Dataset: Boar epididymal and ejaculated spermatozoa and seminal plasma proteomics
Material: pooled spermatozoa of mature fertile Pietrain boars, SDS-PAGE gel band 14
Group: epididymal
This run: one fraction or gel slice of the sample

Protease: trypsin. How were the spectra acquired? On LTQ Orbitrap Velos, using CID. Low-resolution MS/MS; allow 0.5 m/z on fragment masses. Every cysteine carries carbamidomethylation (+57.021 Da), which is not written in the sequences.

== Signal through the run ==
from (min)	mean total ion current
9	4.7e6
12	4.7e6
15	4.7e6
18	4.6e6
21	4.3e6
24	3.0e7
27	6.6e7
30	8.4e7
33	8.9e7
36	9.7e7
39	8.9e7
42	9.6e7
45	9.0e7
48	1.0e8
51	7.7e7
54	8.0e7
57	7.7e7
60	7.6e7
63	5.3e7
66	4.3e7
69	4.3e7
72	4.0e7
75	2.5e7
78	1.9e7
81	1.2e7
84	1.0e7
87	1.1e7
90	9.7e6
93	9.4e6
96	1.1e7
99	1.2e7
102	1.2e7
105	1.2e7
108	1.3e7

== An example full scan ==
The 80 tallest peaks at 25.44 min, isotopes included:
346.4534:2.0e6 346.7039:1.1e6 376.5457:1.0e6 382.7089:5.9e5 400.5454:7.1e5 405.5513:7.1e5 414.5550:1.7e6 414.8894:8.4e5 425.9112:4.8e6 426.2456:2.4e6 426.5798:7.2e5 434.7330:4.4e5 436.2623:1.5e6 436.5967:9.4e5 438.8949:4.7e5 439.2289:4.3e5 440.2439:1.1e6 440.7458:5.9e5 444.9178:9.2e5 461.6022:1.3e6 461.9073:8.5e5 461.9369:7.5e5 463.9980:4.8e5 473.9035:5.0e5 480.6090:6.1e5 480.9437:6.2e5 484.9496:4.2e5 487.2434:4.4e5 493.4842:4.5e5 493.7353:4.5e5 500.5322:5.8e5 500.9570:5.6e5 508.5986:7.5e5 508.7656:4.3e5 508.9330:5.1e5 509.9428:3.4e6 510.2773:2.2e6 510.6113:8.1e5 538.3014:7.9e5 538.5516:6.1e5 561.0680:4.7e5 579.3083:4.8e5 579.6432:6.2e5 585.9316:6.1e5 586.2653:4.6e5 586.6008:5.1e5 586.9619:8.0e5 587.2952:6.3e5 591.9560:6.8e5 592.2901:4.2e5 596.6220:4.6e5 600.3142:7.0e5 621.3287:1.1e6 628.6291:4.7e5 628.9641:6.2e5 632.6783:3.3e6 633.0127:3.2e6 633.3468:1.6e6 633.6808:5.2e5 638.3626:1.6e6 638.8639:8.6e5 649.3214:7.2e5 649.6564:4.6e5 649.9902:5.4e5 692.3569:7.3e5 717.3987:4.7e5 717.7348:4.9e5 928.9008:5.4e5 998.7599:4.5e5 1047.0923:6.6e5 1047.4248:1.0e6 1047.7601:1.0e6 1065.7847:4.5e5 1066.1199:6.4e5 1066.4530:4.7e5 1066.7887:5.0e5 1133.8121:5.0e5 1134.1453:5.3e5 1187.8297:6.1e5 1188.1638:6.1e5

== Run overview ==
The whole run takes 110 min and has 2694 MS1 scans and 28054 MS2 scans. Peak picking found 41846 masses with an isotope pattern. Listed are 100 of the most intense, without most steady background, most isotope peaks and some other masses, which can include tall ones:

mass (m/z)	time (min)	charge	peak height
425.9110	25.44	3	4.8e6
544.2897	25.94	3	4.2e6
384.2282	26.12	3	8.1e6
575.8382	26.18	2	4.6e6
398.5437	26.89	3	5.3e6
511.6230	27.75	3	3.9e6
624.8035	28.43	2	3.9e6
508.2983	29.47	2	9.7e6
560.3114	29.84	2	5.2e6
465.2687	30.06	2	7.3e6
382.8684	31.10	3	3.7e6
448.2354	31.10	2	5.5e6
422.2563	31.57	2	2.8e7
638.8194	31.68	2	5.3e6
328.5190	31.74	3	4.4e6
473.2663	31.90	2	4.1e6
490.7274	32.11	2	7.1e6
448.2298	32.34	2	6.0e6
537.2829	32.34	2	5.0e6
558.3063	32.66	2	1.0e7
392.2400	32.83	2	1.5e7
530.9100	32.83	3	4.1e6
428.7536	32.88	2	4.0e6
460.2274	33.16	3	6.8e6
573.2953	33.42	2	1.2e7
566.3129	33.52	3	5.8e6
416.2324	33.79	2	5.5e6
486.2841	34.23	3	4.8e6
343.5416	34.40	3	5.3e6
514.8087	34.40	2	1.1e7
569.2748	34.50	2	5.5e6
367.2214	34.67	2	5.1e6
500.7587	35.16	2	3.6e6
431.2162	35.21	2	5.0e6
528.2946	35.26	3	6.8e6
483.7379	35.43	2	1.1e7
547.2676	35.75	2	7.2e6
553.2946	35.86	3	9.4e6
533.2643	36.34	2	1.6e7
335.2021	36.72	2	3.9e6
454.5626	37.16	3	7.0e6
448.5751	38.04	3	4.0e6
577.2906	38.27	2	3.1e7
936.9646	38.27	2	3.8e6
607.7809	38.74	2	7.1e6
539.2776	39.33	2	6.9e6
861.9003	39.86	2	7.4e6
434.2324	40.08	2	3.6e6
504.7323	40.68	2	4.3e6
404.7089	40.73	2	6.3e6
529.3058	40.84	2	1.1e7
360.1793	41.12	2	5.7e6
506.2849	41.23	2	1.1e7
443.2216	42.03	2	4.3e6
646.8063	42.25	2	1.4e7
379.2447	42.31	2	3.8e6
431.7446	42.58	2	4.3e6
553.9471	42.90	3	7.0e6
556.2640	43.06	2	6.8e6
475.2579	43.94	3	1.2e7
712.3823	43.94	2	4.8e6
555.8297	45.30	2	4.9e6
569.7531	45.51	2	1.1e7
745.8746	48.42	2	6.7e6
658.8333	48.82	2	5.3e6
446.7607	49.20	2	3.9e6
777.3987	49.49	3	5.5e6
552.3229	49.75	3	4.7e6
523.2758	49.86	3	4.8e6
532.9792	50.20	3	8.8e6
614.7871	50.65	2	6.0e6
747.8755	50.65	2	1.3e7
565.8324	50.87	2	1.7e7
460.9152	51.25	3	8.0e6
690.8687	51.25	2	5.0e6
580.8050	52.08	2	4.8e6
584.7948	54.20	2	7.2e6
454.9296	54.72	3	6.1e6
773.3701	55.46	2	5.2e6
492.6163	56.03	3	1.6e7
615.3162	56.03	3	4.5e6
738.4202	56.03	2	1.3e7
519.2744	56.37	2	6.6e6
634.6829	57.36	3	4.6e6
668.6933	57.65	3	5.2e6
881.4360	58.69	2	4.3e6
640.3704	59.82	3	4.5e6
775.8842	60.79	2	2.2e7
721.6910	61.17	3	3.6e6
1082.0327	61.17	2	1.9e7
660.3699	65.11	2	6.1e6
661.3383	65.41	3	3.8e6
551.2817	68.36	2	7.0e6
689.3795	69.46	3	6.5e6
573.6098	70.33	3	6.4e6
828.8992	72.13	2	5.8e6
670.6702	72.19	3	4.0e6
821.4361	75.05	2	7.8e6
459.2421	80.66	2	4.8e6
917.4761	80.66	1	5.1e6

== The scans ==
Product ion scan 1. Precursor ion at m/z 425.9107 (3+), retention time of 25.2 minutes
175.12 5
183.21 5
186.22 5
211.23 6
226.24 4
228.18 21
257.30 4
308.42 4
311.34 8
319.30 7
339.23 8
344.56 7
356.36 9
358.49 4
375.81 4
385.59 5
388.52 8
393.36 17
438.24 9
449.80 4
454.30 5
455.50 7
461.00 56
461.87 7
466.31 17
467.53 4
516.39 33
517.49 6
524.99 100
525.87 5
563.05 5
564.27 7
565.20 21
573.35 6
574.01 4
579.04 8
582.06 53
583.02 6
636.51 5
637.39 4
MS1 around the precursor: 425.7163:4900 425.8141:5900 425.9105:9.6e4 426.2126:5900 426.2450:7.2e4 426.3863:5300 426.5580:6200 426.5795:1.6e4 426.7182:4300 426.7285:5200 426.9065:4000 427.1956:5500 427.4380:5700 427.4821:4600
Candidate: LNQVANAVYKR - 0.99
Explained peaks:
175.12: y1
466.31: y3
565.20: y4
636.51: y5
375.81: y6^2+
461.00: y8^2+
524.99: y9^2+
582.06: y10^2+
228.18: b2
211.23: b2-NH3
339.23: b3-NH3
438.24: b4-NH3
356.36: b3 or b7^2+

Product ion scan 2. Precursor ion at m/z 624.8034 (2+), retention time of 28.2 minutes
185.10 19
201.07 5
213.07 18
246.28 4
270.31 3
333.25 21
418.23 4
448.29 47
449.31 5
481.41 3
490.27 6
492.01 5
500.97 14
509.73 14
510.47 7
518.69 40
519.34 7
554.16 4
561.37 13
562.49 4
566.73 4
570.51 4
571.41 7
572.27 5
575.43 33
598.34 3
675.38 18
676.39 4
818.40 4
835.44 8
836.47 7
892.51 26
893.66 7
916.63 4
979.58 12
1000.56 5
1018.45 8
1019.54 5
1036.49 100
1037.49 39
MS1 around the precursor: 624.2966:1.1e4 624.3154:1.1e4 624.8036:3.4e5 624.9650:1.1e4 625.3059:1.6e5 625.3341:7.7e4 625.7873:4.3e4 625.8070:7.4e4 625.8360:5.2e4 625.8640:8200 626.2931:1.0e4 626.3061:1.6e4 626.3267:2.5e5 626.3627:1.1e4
Candidate: VIGSGCNLDSAR - 0.99
Explained peaks:
246.28: y2
333.25: y3
448.29: y4
561.37: y5
675.38: y6
835.44: y7
418.23: y7^2+
892.51: y8
979.58: y9
490.27: y9^2+
1036.49: y10
518.69: y10^2+
575.43: y11^2+
213.07: b2
270.31: b3
916.63: b9
818.40: y7-NH3
1018.45: y10-H2O
509.73: y10-H2O^2+
185.10: a2
449.31: y4 isotope
562.49: y5 isotope
676.39: y6 isotope
893.66: y8 isotope
1037.49: y10 isotope

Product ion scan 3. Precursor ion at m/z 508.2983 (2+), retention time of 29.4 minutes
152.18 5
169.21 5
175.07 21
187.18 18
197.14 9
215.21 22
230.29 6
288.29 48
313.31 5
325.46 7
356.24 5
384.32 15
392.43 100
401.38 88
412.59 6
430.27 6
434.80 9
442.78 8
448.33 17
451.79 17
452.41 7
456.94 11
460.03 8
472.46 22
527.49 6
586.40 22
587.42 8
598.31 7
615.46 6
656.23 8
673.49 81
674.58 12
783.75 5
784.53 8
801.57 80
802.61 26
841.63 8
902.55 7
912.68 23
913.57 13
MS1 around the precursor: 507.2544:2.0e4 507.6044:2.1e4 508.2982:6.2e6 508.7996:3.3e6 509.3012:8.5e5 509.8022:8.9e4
Candidate: LTQSNAILR - 0.99
Explained peaks:
175.07: y1
288.29: y2
401.38: y3
472.46: y4
586.40: y5
673.49: y6
801.57: y7
902.55: y8
451.79: y8^2+
215.21: b2
430.27: b4
615.46: b6
841.63: b8
384.32: y3-NH3
784.53: y7-NH3
392.43: y7-H2O^2+
197.14: b2-H2O
598.31: b6-NH3
187.18: a2
674.58: y6 isotope
802.61: y7 isotope

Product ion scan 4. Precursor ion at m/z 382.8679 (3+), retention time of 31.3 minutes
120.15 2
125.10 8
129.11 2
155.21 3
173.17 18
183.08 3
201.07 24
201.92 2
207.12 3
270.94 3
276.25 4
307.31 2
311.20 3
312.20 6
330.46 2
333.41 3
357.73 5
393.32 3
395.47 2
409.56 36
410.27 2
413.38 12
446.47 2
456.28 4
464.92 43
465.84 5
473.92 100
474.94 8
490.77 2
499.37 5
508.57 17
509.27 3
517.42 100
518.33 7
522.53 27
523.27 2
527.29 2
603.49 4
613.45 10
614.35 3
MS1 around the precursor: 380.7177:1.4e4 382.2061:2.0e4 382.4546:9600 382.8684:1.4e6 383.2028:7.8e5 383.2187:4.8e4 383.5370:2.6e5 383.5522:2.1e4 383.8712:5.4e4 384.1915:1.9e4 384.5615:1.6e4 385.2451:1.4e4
Candidate: LSEGFSIHTR - 0.99
Explained peaks:
276.25: y2
413.38: y3
613.45: y5
307.31: y5^2+
409.56: y7^2+
473.92: y8^2+
517.42: y9^2+
201.07: b2
464.92: y8-H2O^2+
312.20: b3-H2O
173.17: a2
508.57: y9-H2O^2+ or y4-H2O
120.15: F immonium
614.35: y5 isotope

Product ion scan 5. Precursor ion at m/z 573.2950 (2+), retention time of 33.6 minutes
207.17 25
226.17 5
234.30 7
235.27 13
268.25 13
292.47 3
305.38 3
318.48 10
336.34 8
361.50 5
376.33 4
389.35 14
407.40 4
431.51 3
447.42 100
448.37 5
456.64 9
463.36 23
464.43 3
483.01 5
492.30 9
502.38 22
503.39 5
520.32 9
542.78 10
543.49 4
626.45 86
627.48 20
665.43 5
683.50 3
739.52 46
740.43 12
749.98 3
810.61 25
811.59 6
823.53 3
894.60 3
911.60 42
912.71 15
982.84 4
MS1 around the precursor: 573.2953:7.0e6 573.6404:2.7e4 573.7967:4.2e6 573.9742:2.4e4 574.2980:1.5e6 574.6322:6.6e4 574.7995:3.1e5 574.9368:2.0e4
Candidate: YATALYSAASK - 0.99
Explained peaks:
234.30: y2
305.38: y3
376.33: y4
463.36: y5
626.45: y6
739.52: y7
810.61: y8
911.60: y9
456.64: y9^2+
235.27: b2
336.34: b3
407.40: b4
520.32: b5
683.50: b6
447.42: y9-H2O^2+
483.01: y10-H2O^2+
389.35: b4-H2O
502.38: b5-H2O
665.43: b6-H2O
823.53: b8-H2O
207.17: a2
464.43: y5 isotope
627.48: y6 isotope
740.43: y7 isotope
811.59: y8 isotope
912.71: y9 isotope

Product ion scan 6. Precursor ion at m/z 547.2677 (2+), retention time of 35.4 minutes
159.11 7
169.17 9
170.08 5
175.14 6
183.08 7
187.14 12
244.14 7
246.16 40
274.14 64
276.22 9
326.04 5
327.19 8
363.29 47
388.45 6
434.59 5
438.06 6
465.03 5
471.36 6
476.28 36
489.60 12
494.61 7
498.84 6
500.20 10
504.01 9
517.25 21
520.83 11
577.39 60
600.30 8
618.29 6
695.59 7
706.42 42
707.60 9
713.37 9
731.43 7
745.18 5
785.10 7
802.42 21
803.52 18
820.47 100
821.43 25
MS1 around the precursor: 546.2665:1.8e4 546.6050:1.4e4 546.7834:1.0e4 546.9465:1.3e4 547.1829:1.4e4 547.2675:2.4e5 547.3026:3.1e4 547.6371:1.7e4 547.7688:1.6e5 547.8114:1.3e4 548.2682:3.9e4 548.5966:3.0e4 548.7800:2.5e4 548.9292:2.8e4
Candidate: SWNETLSTR - 0.99
Explained peaks:
175.14: y1
276.22: y2
363.29: y3
476.28: y4
577.39: y5
706.42: y6
820.47: y7
504.01: y8^2+
274.14: b2
517.25: b4
618.29: b5
731.43: b6
802.42: y7-H2O
500.20: b4-NH3
600.30: b5-H2O
713.37: b6-H2O
246.16: a2
159.11: W immonium
707.60: y6 isotope
821.43: y7 isotope

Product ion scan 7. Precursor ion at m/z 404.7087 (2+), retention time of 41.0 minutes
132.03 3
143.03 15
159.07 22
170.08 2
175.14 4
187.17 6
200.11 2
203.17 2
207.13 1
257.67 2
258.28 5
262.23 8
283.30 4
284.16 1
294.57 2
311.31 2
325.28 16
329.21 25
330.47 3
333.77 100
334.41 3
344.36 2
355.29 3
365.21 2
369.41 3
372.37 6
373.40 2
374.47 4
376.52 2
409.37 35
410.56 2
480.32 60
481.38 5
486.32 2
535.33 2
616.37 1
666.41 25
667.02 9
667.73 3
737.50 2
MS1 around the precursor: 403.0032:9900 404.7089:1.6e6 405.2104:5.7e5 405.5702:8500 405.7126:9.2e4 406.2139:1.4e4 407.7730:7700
Candidate: AAWAFSR - 0.99
Explained peaks:
175.14: y1
262.23: y2
409.37: y3
480.32: y4
666.41: y5
333.77: y5^2+
369.41: y6^2+
143.03: b2
329.21: b3
616.37: b6-H2O
159.07: W immonium
410.56: y3 isotope
481.38: y4 isotope

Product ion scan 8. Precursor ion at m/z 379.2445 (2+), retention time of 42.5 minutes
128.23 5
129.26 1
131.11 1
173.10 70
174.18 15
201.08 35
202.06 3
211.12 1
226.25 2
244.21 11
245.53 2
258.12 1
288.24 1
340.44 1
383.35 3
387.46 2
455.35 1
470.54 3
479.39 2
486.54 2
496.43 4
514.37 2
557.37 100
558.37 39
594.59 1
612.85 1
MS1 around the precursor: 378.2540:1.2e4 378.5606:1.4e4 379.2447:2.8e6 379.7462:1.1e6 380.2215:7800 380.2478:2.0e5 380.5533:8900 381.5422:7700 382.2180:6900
Candidate: SISLLPK - 0.95
Explained peaks:
244.21: y2
470.54: y4
557.37: y5
201.08: b2
514.37: b5
383.35: b4-H2O
496.43: b5-H2O
173.10: a2
558.37: y5 isotope

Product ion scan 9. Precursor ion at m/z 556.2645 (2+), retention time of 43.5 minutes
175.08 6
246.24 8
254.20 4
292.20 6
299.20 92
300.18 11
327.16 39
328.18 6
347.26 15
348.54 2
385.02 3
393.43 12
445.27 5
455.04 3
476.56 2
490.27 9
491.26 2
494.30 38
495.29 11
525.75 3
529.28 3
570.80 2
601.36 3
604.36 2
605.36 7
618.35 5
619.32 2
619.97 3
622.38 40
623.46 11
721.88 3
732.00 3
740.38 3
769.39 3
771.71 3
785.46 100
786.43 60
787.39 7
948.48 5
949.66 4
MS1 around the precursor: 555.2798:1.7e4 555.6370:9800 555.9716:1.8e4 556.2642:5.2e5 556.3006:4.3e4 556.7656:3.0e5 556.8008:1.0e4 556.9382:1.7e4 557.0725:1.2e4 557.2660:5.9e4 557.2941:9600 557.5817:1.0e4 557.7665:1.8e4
Candidate: YYYQFTAR - 0.99
Explained peaks:
175.08: y1
246.24: y2
347.26: y3
494.30: y4
622.38: y5
785.46: y6
393.43: y6^2+
948.48: y7
327.16: b2
490.27: b3
618.35: b4
604.36: y5-H2O
605.36: y5-NH3
601.36: b4-NH3
299.20: a2
491.26: b3 isotope
495.29: y4 isotope
619.32: b4 isotope
623.46: y5 isotope
786.43: y6 isotope

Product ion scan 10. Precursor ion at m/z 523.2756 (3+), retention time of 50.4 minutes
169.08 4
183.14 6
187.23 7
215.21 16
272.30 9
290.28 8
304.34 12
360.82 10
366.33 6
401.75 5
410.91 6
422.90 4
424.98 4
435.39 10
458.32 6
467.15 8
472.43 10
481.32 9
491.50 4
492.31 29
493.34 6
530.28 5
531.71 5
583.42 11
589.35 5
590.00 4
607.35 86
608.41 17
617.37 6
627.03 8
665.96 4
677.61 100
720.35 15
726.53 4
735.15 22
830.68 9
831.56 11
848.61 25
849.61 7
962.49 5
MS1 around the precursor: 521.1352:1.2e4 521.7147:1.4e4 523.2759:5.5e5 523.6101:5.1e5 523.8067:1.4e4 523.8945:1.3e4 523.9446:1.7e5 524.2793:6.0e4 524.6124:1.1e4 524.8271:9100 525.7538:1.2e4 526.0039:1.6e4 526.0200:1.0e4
Candidate: VDTSKGFLIDGYPR - 0.99
Explained peaks:
272.30: y2
435.39: y3
492.31: y4
607.35: y5
304.34: y5^2+
720.35: y6
360.82: y6^2+
583.42: y10^2+
627.03: y11^2+
677.61: y12^2+
735.15: y13^2+
215.21: b2
848.61: b8
424.98: b8^2+
481.32: b9^2+
589.35: y5-H2O
831.56: b8-NH3
472.43: b9-H2O^2+
187.23: a2
493.34: y4 isotope
608.41: y5 isotope
849.61: b8 isotope

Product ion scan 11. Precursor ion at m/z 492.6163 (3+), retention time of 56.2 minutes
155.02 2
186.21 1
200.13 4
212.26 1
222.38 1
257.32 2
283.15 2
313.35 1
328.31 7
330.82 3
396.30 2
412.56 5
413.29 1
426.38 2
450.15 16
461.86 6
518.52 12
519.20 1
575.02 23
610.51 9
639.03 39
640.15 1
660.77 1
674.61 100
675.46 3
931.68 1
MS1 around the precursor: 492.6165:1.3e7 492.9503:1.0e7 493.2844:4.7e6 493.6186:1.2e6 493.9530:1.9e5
Candidate: GAAGALLVYDITRR - 0.99
Explained peaks:
330.82: y5^2+
412.56: y6^2+
461.86: y7^2+
518.52: y8^2+
575.02: y9^2+
610.51: y10^2+
639.03: y11^2+
426.38: y11^3+
674.61: y12^2+
450.15: y12^3+
200.13: b3
328.31: b5
931.68: b10

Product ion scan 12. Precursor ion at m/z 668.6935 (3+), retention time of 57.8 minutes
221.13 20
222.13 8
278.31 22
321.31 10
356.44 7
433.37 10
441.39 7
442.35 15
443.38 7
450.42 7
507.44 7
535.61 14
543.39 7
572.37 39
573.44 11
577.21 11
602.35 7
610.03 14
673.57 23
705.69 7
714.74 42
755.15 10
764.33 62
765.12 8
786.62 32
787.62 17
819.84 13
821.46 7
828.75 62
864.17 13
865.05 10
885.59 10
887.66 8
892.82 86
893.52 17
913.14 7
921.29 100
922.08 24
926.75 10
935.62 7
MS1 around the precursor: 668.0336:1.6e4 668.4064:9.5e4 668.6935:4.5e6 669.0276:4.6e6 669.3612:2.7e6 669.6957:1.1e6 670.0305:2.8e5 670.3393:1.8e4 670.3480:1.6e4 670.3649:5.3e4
Candidate: YGGAEVDELGKVLTPTQVK - 0.99
Explained peaks:
572.37: y5
673.57: y6
786.62: y7
885.59: y8
507.44: y9^2+
714.74: y13^2+
764.33: y14^2+
828.75: y15^2+
864.17: y16^2+
892.82: y17^2+
921.29: y18^2+
221.13: b2
278.31: b3
577.21: b6
821.46: b8
610.03: b12^2+
705.69: y13-H2O^2+
755.15: y14-H2O^2+
573.44: y5 isotope
787.62: y7 isotope

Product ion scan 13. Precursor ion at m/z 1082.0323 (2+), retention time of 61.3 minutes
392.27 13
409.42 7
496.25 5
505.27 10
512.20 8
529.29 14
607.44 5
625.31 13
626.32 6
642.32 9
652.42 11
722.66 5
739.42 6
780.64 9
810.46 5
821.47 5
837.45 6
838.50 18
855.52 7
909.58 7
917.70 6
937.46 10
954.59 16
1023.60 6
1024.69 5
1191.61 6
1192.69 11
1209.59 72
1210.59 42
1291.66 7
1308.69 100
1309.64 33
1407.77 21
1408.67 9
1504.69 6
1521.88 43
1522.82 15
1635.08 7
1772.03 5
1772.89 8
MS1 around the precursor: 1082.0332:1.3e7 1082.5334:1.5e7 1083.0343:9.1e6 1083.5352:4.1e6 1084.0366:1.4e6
Candidate: LGEDNINVVEGNEQFISASK - 0.99
Explained peaks:
392.27: y4
505.27: y5
652.42: y6
780.64: y7
909.58: y8
1023.60: y9
1209.59: y11
1308.69: y12
1407.77: y13
1521.88: y14
1635.08: y15
529.29: b5
642.32: b6
855.52: b8
954.59: b9
1772.03: b16
1191.61: y11-H2O
1192.69: y11-NH3
1291.66: y12-NH3
1504.69: y14-NH3
512.20: b5-NH3
625.31: b6-NH3
739.42: b7-NH3
837.45: b8-H2O
838.50: b8-NH3
937.46: b9-NH3
626.32: b6-NH3 isotope
1210.59: y11 isotope
1309.64: y12 isotope
1408.67: y13 isotope
1522.82: y14 isotope

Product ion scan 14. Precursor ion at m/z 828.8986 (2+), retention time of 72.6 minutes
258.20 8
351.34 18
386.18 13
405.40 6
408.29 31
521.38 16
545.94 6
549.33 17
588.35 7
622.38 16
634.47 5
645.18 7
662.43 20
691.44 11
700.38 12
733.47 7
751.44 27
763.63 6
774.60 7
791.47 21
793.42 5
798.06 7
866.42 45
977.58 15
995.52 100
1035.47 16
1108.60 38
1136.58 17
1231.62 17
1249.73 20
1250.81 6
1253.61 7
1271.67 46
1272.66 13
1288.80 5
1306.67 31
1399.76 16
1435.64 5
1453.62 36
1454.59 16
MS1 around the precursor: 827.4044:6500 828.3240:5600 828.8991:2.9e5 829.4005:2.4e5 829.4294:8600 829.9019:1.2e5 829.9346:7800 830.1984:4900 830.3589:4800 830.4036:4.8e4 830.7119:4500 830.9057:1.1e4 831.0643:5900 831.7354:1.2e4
Candidate: AWQYLEDETLGFGK - 0.99
Explained peaks:
351.34: y3
408.29: y4
521.38: y5
622.38: y6
751.44: y7
866.42: y8
995.52: y9
1108.60: y10
1271.67: y11
1399.76: y12
700.38: y12^2+
793.42: y13^2+
258.20: b2
386.18: b3
549.33: b4
662.43: b5
791.47: b6
1035.47: b8
1136.58: b9
1249.73: b10
1306.67: b11
1453.62: b12
733.47: y7-H2O
977.58: y9-H2O
545.94: y10-H2O^2+
1253.61: y11-H2O
691.44: y12-H2O^2+
774.60: b6-NH3
1231.62: b10-H2O
1288.80: b11-H2O
1435.64: b12-H2O
634.47: a5
763.63: a6
1250.81: b10 isotope
1272.66: y11 isotope
1454.59: b12 isotope

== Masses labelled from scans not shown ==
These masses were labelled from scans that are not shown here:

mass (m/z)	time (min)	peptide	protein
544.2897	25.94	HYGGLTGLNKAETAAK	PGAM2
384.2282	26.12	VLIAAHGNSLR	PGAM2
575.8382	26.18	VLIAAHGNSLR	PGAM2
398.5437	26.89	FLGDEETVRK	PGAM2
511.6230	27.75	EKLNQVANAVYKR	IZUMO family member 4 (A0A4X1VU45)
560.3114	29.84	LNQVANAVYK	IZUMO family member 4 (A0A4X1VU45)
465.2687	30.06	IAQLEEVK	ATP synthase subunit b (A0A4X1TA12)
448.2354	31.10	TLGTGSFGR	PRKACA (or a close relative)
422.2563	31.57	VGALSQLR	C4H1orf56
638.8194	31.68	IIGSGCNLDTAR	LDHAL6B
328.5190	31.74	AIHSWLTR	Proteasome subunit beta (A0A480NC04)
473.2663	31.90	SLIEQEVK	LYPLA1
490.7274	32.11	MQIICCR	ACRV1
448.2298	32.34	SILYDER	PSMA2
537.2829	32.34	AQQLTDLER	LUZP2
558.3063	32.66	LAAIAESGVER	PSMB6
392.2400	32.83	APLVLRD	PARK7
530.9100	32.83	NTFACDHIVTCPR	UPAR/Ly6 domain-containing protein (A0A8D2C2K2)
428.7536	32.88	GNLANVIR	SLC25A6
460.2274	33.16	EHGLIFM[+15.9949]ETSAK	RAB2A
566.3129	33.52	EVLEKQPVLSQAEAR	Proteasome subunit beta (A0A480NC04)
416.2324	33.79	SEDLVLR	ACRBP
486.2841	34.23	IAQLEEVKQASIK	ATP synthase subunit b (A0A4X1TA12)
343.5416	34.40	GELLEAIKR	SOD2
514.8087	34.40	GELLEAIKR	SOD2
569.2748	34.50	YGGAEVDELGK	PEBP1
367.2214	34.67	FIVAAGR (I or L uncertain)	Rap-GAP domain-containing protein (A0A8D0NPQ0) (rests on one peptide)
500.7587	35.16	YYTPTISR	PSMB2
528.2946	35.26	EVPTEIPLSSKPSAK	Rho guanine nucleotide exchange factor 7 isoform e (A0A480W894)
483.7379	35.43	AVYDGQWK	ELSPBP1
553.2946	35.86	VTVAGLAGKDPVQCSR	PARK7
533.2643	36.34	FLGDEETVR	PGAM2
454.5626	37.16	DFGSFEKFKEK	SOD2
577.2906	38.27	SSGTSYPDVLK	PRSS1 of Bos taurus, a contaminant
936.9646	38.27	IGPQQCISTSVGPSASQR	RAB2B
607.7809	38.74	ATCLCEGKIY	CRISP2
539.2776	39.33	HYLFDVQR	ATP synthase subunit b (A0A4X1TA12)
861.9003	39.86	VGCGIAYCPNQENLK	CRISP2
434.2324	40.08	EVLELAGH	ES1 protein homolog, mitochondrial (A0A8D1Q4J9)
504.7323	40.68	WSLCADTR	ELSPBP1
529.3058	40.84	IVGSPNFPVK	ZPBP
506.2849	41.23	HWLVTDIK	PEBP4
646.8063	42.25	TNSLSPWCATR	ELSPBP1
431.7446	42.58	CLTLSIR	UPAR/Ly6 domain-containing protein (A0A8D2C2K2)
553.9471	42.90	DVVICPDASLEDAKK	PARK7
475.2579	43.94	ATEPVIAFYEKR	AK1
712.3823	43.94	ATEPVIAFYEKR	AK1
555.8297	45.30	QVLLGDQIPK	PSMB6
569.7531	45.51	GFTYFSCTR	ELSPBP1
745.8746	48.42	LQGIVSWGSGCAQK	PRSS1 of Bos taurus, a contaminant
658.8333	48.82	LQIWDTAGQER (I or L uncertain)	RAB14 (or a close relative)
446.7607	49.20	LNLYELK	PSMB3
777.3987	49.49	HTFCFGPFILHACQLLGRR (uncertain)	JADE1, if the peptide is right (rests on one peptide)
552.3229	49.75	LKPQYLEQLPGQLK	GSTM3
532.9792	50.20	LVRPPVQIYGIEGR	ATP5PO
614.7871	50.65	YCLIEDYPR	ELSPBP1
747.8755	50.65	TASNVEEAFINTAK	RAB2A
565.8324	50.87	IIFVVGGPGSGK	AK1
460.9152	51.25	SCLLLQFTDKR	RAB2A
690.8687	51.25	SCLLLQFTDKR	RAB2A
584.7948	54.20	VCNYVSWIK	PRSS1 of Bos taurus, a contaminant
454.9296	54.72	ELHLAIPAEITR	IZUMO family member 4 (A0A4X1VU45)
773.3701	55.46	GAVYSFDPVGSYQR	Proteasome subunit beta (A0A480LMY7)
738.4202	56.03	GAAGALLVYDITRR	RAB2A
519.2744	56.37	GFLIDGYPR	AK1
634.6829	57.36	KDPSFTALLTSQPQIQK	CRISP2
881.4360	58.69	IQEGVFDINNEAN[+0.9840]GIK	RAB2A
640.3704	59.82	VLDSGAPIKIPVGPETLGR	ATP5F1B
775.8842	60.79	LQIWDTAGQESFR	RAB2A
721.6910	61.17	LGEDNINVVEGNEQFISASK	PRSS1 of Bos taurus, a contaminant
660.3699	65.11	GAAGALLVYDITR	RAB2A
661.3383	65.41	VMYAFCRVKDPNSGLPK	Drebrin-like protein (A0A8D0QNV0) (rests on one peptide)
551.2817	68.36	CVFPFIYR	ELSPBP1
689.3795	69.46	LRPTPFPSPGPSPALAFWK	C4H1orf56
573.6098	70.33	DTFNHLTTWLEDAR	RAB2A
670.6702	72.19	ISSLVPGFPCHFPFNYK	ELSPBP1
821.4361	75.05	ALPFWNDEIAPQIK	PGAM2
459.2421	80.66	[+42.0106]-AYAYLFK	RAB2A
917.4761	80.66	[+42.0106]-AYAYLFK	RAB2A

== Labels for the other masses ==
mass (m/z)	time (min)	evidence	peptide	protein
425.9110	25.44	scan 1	LNQVANAVYKR	IZUMO family member 4 (A0A4X1VU45)
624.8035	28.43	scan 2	VIGSGCNLDSAR	LDHC (or a close relative)
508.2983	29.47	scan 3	LTQSNAILR	GSTM3
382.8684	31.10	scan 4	LSEGFSIHTR	Proteasome subunit beta (A0A480LMY7)
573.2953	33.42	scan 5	YATALYSAASK	ATP5PO
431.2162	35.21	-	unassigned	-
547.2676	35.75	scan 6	SWNETLSTR	ATP5PD
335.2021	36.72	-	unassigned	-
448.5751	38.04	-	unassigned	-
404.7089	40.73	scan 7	AAWAFSR	GLO1
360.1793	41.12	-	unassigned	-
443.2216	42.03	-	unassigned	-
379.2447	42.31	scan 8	SISLLPK	PEBP4
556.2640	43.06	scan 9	YYYQFTAR	ZPBP
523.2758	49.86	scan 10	VDTSKGFLIDGYPR	AK1
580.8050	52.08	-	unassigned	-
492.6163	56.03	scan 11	GAAGALLVYDITRR	RAB2A
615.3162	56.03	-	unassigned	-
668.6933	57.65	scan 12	YGGAEVDELGKVLTPTQVK	PEBP1
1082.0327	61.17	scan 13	LGEDNINVVEGNEQFISASK	PRSS1 of Bos taurus, a contaminant
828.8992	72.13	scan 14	AWQYLEDETLGFGK	ACRBP

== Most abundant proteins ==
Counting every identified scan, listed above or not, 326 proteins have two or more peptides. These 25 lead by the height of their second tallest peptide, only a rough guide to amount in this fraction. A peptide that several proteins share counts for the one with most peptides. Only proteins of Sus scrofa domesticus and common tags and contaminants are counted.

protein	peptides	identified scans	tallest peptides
RAB2A, member RAS oncogene family (RAB2A, A0A0B8RSC2)	28	427	2.5e7 2.2e7 1.6e7
Serine protease 1 (PRSS1, P00760, Bos taurus), a common contaminant	9	122	3.1e7 1.9e7 7.2e6
Parkinson disease protein 7 homolog (PARK7, Q0R678)	22	152	1.5e7 1.5e7 9.4e6
Adenylate kinase isoenzyme 1 (AK1, P00571)	29	256	1.7e7 1.2e7 1.0e7
Epididymal sperm-binding protein 1 (ELSPBP1, Q7YR83)	24	192	1.4e7 1.1e7 1.1e7
ATP synthase peripheral stalk subunit OSCP, mitochondrial (ATP5PO, Q2EN81)	19	154	1.2e7 8.8e6 3.4e6
Phosphoglycerate mutase (PGAM2, B5KJG2)	26	201	1.6e7 8.1e6 7.8e6
Cysteine-rich secretory protein 2 (CRISP2, F1RPZ6)	22	130	7.4e6 7.1e6 4.6e6
Superoxide dismutase [Mn], mitochondrial (SOD2, P28768)	11	82	1.1e7 7.0e6 3.4e6
ATP synthase subunit b (A0A4X1TA12)	19	110	7.3e6 6.9e6 4.8e6
Zona pellucida-binding protein 1 (ZPBP, Q29108)	14	85	1.1e7 6.8e6 2.5e6
Protein MENT (C4H1orf56, A0A8D0XNL4)	11	78	2.8e7 6.5e6 2.4e6
Acrosin-binding protein (ACRBP, Q29016)	30	266	5.8e6 5.5e6 2.2e6
Phosphatidylethanolamine-binding protein 1 (PEBP1, A0A8D1IYQ4)	23	151	5.5e6 5.2e6 1.9e6
IZUMO family member 4 (A0A4X1VU45)	9	106	6.1e6 5.2e6 4.8e6
Proteasome subunit beta (PSMB6, A0A8D1LQV4)	7	40	1.0e7 4.9e6 1.9e6
Glutathione S-transferase (GSTM3, A0A8D1SUV4)	20	115	9.7e6 4.7e6 3.0e6
ATP synthase subunit beta (ATP5F1B, K7GLT8)	21	139	4.5e6 4.5e6 1.9e6
Proteasome subunit beta (A0A480NC04)	11	65	5.8e6 4.4e6 1.7e6
UPAR/Ly6 domain-containing protein (A0A8D2C2K2)	7	59	4.3e6 4.1e6 2.0e6
Proteasome subunit alpha type (PSMA6, A0A8D1LDG2)	14	81	5.9e6 3.9e6 2.8e6
Phosphatidylethanolamine binding protein 4 (PEBP4, A0A4X1VEI0)	25	184	1.1e7 3.8e6 3.5e6
Proteasome subunit beta (A0A480LMY7)	14	91	5.2e6 3.7e6 1.6e6
L-lactate dehydrogenase (LDHAL6B, A0A0K0KW08)	14	55	5.3e6 3.5e6 1.4e6
Proteasome subunit beta (PSMB5, A0A4X1V3T5)	13	65	3.5e6 3.4e6 2.1e6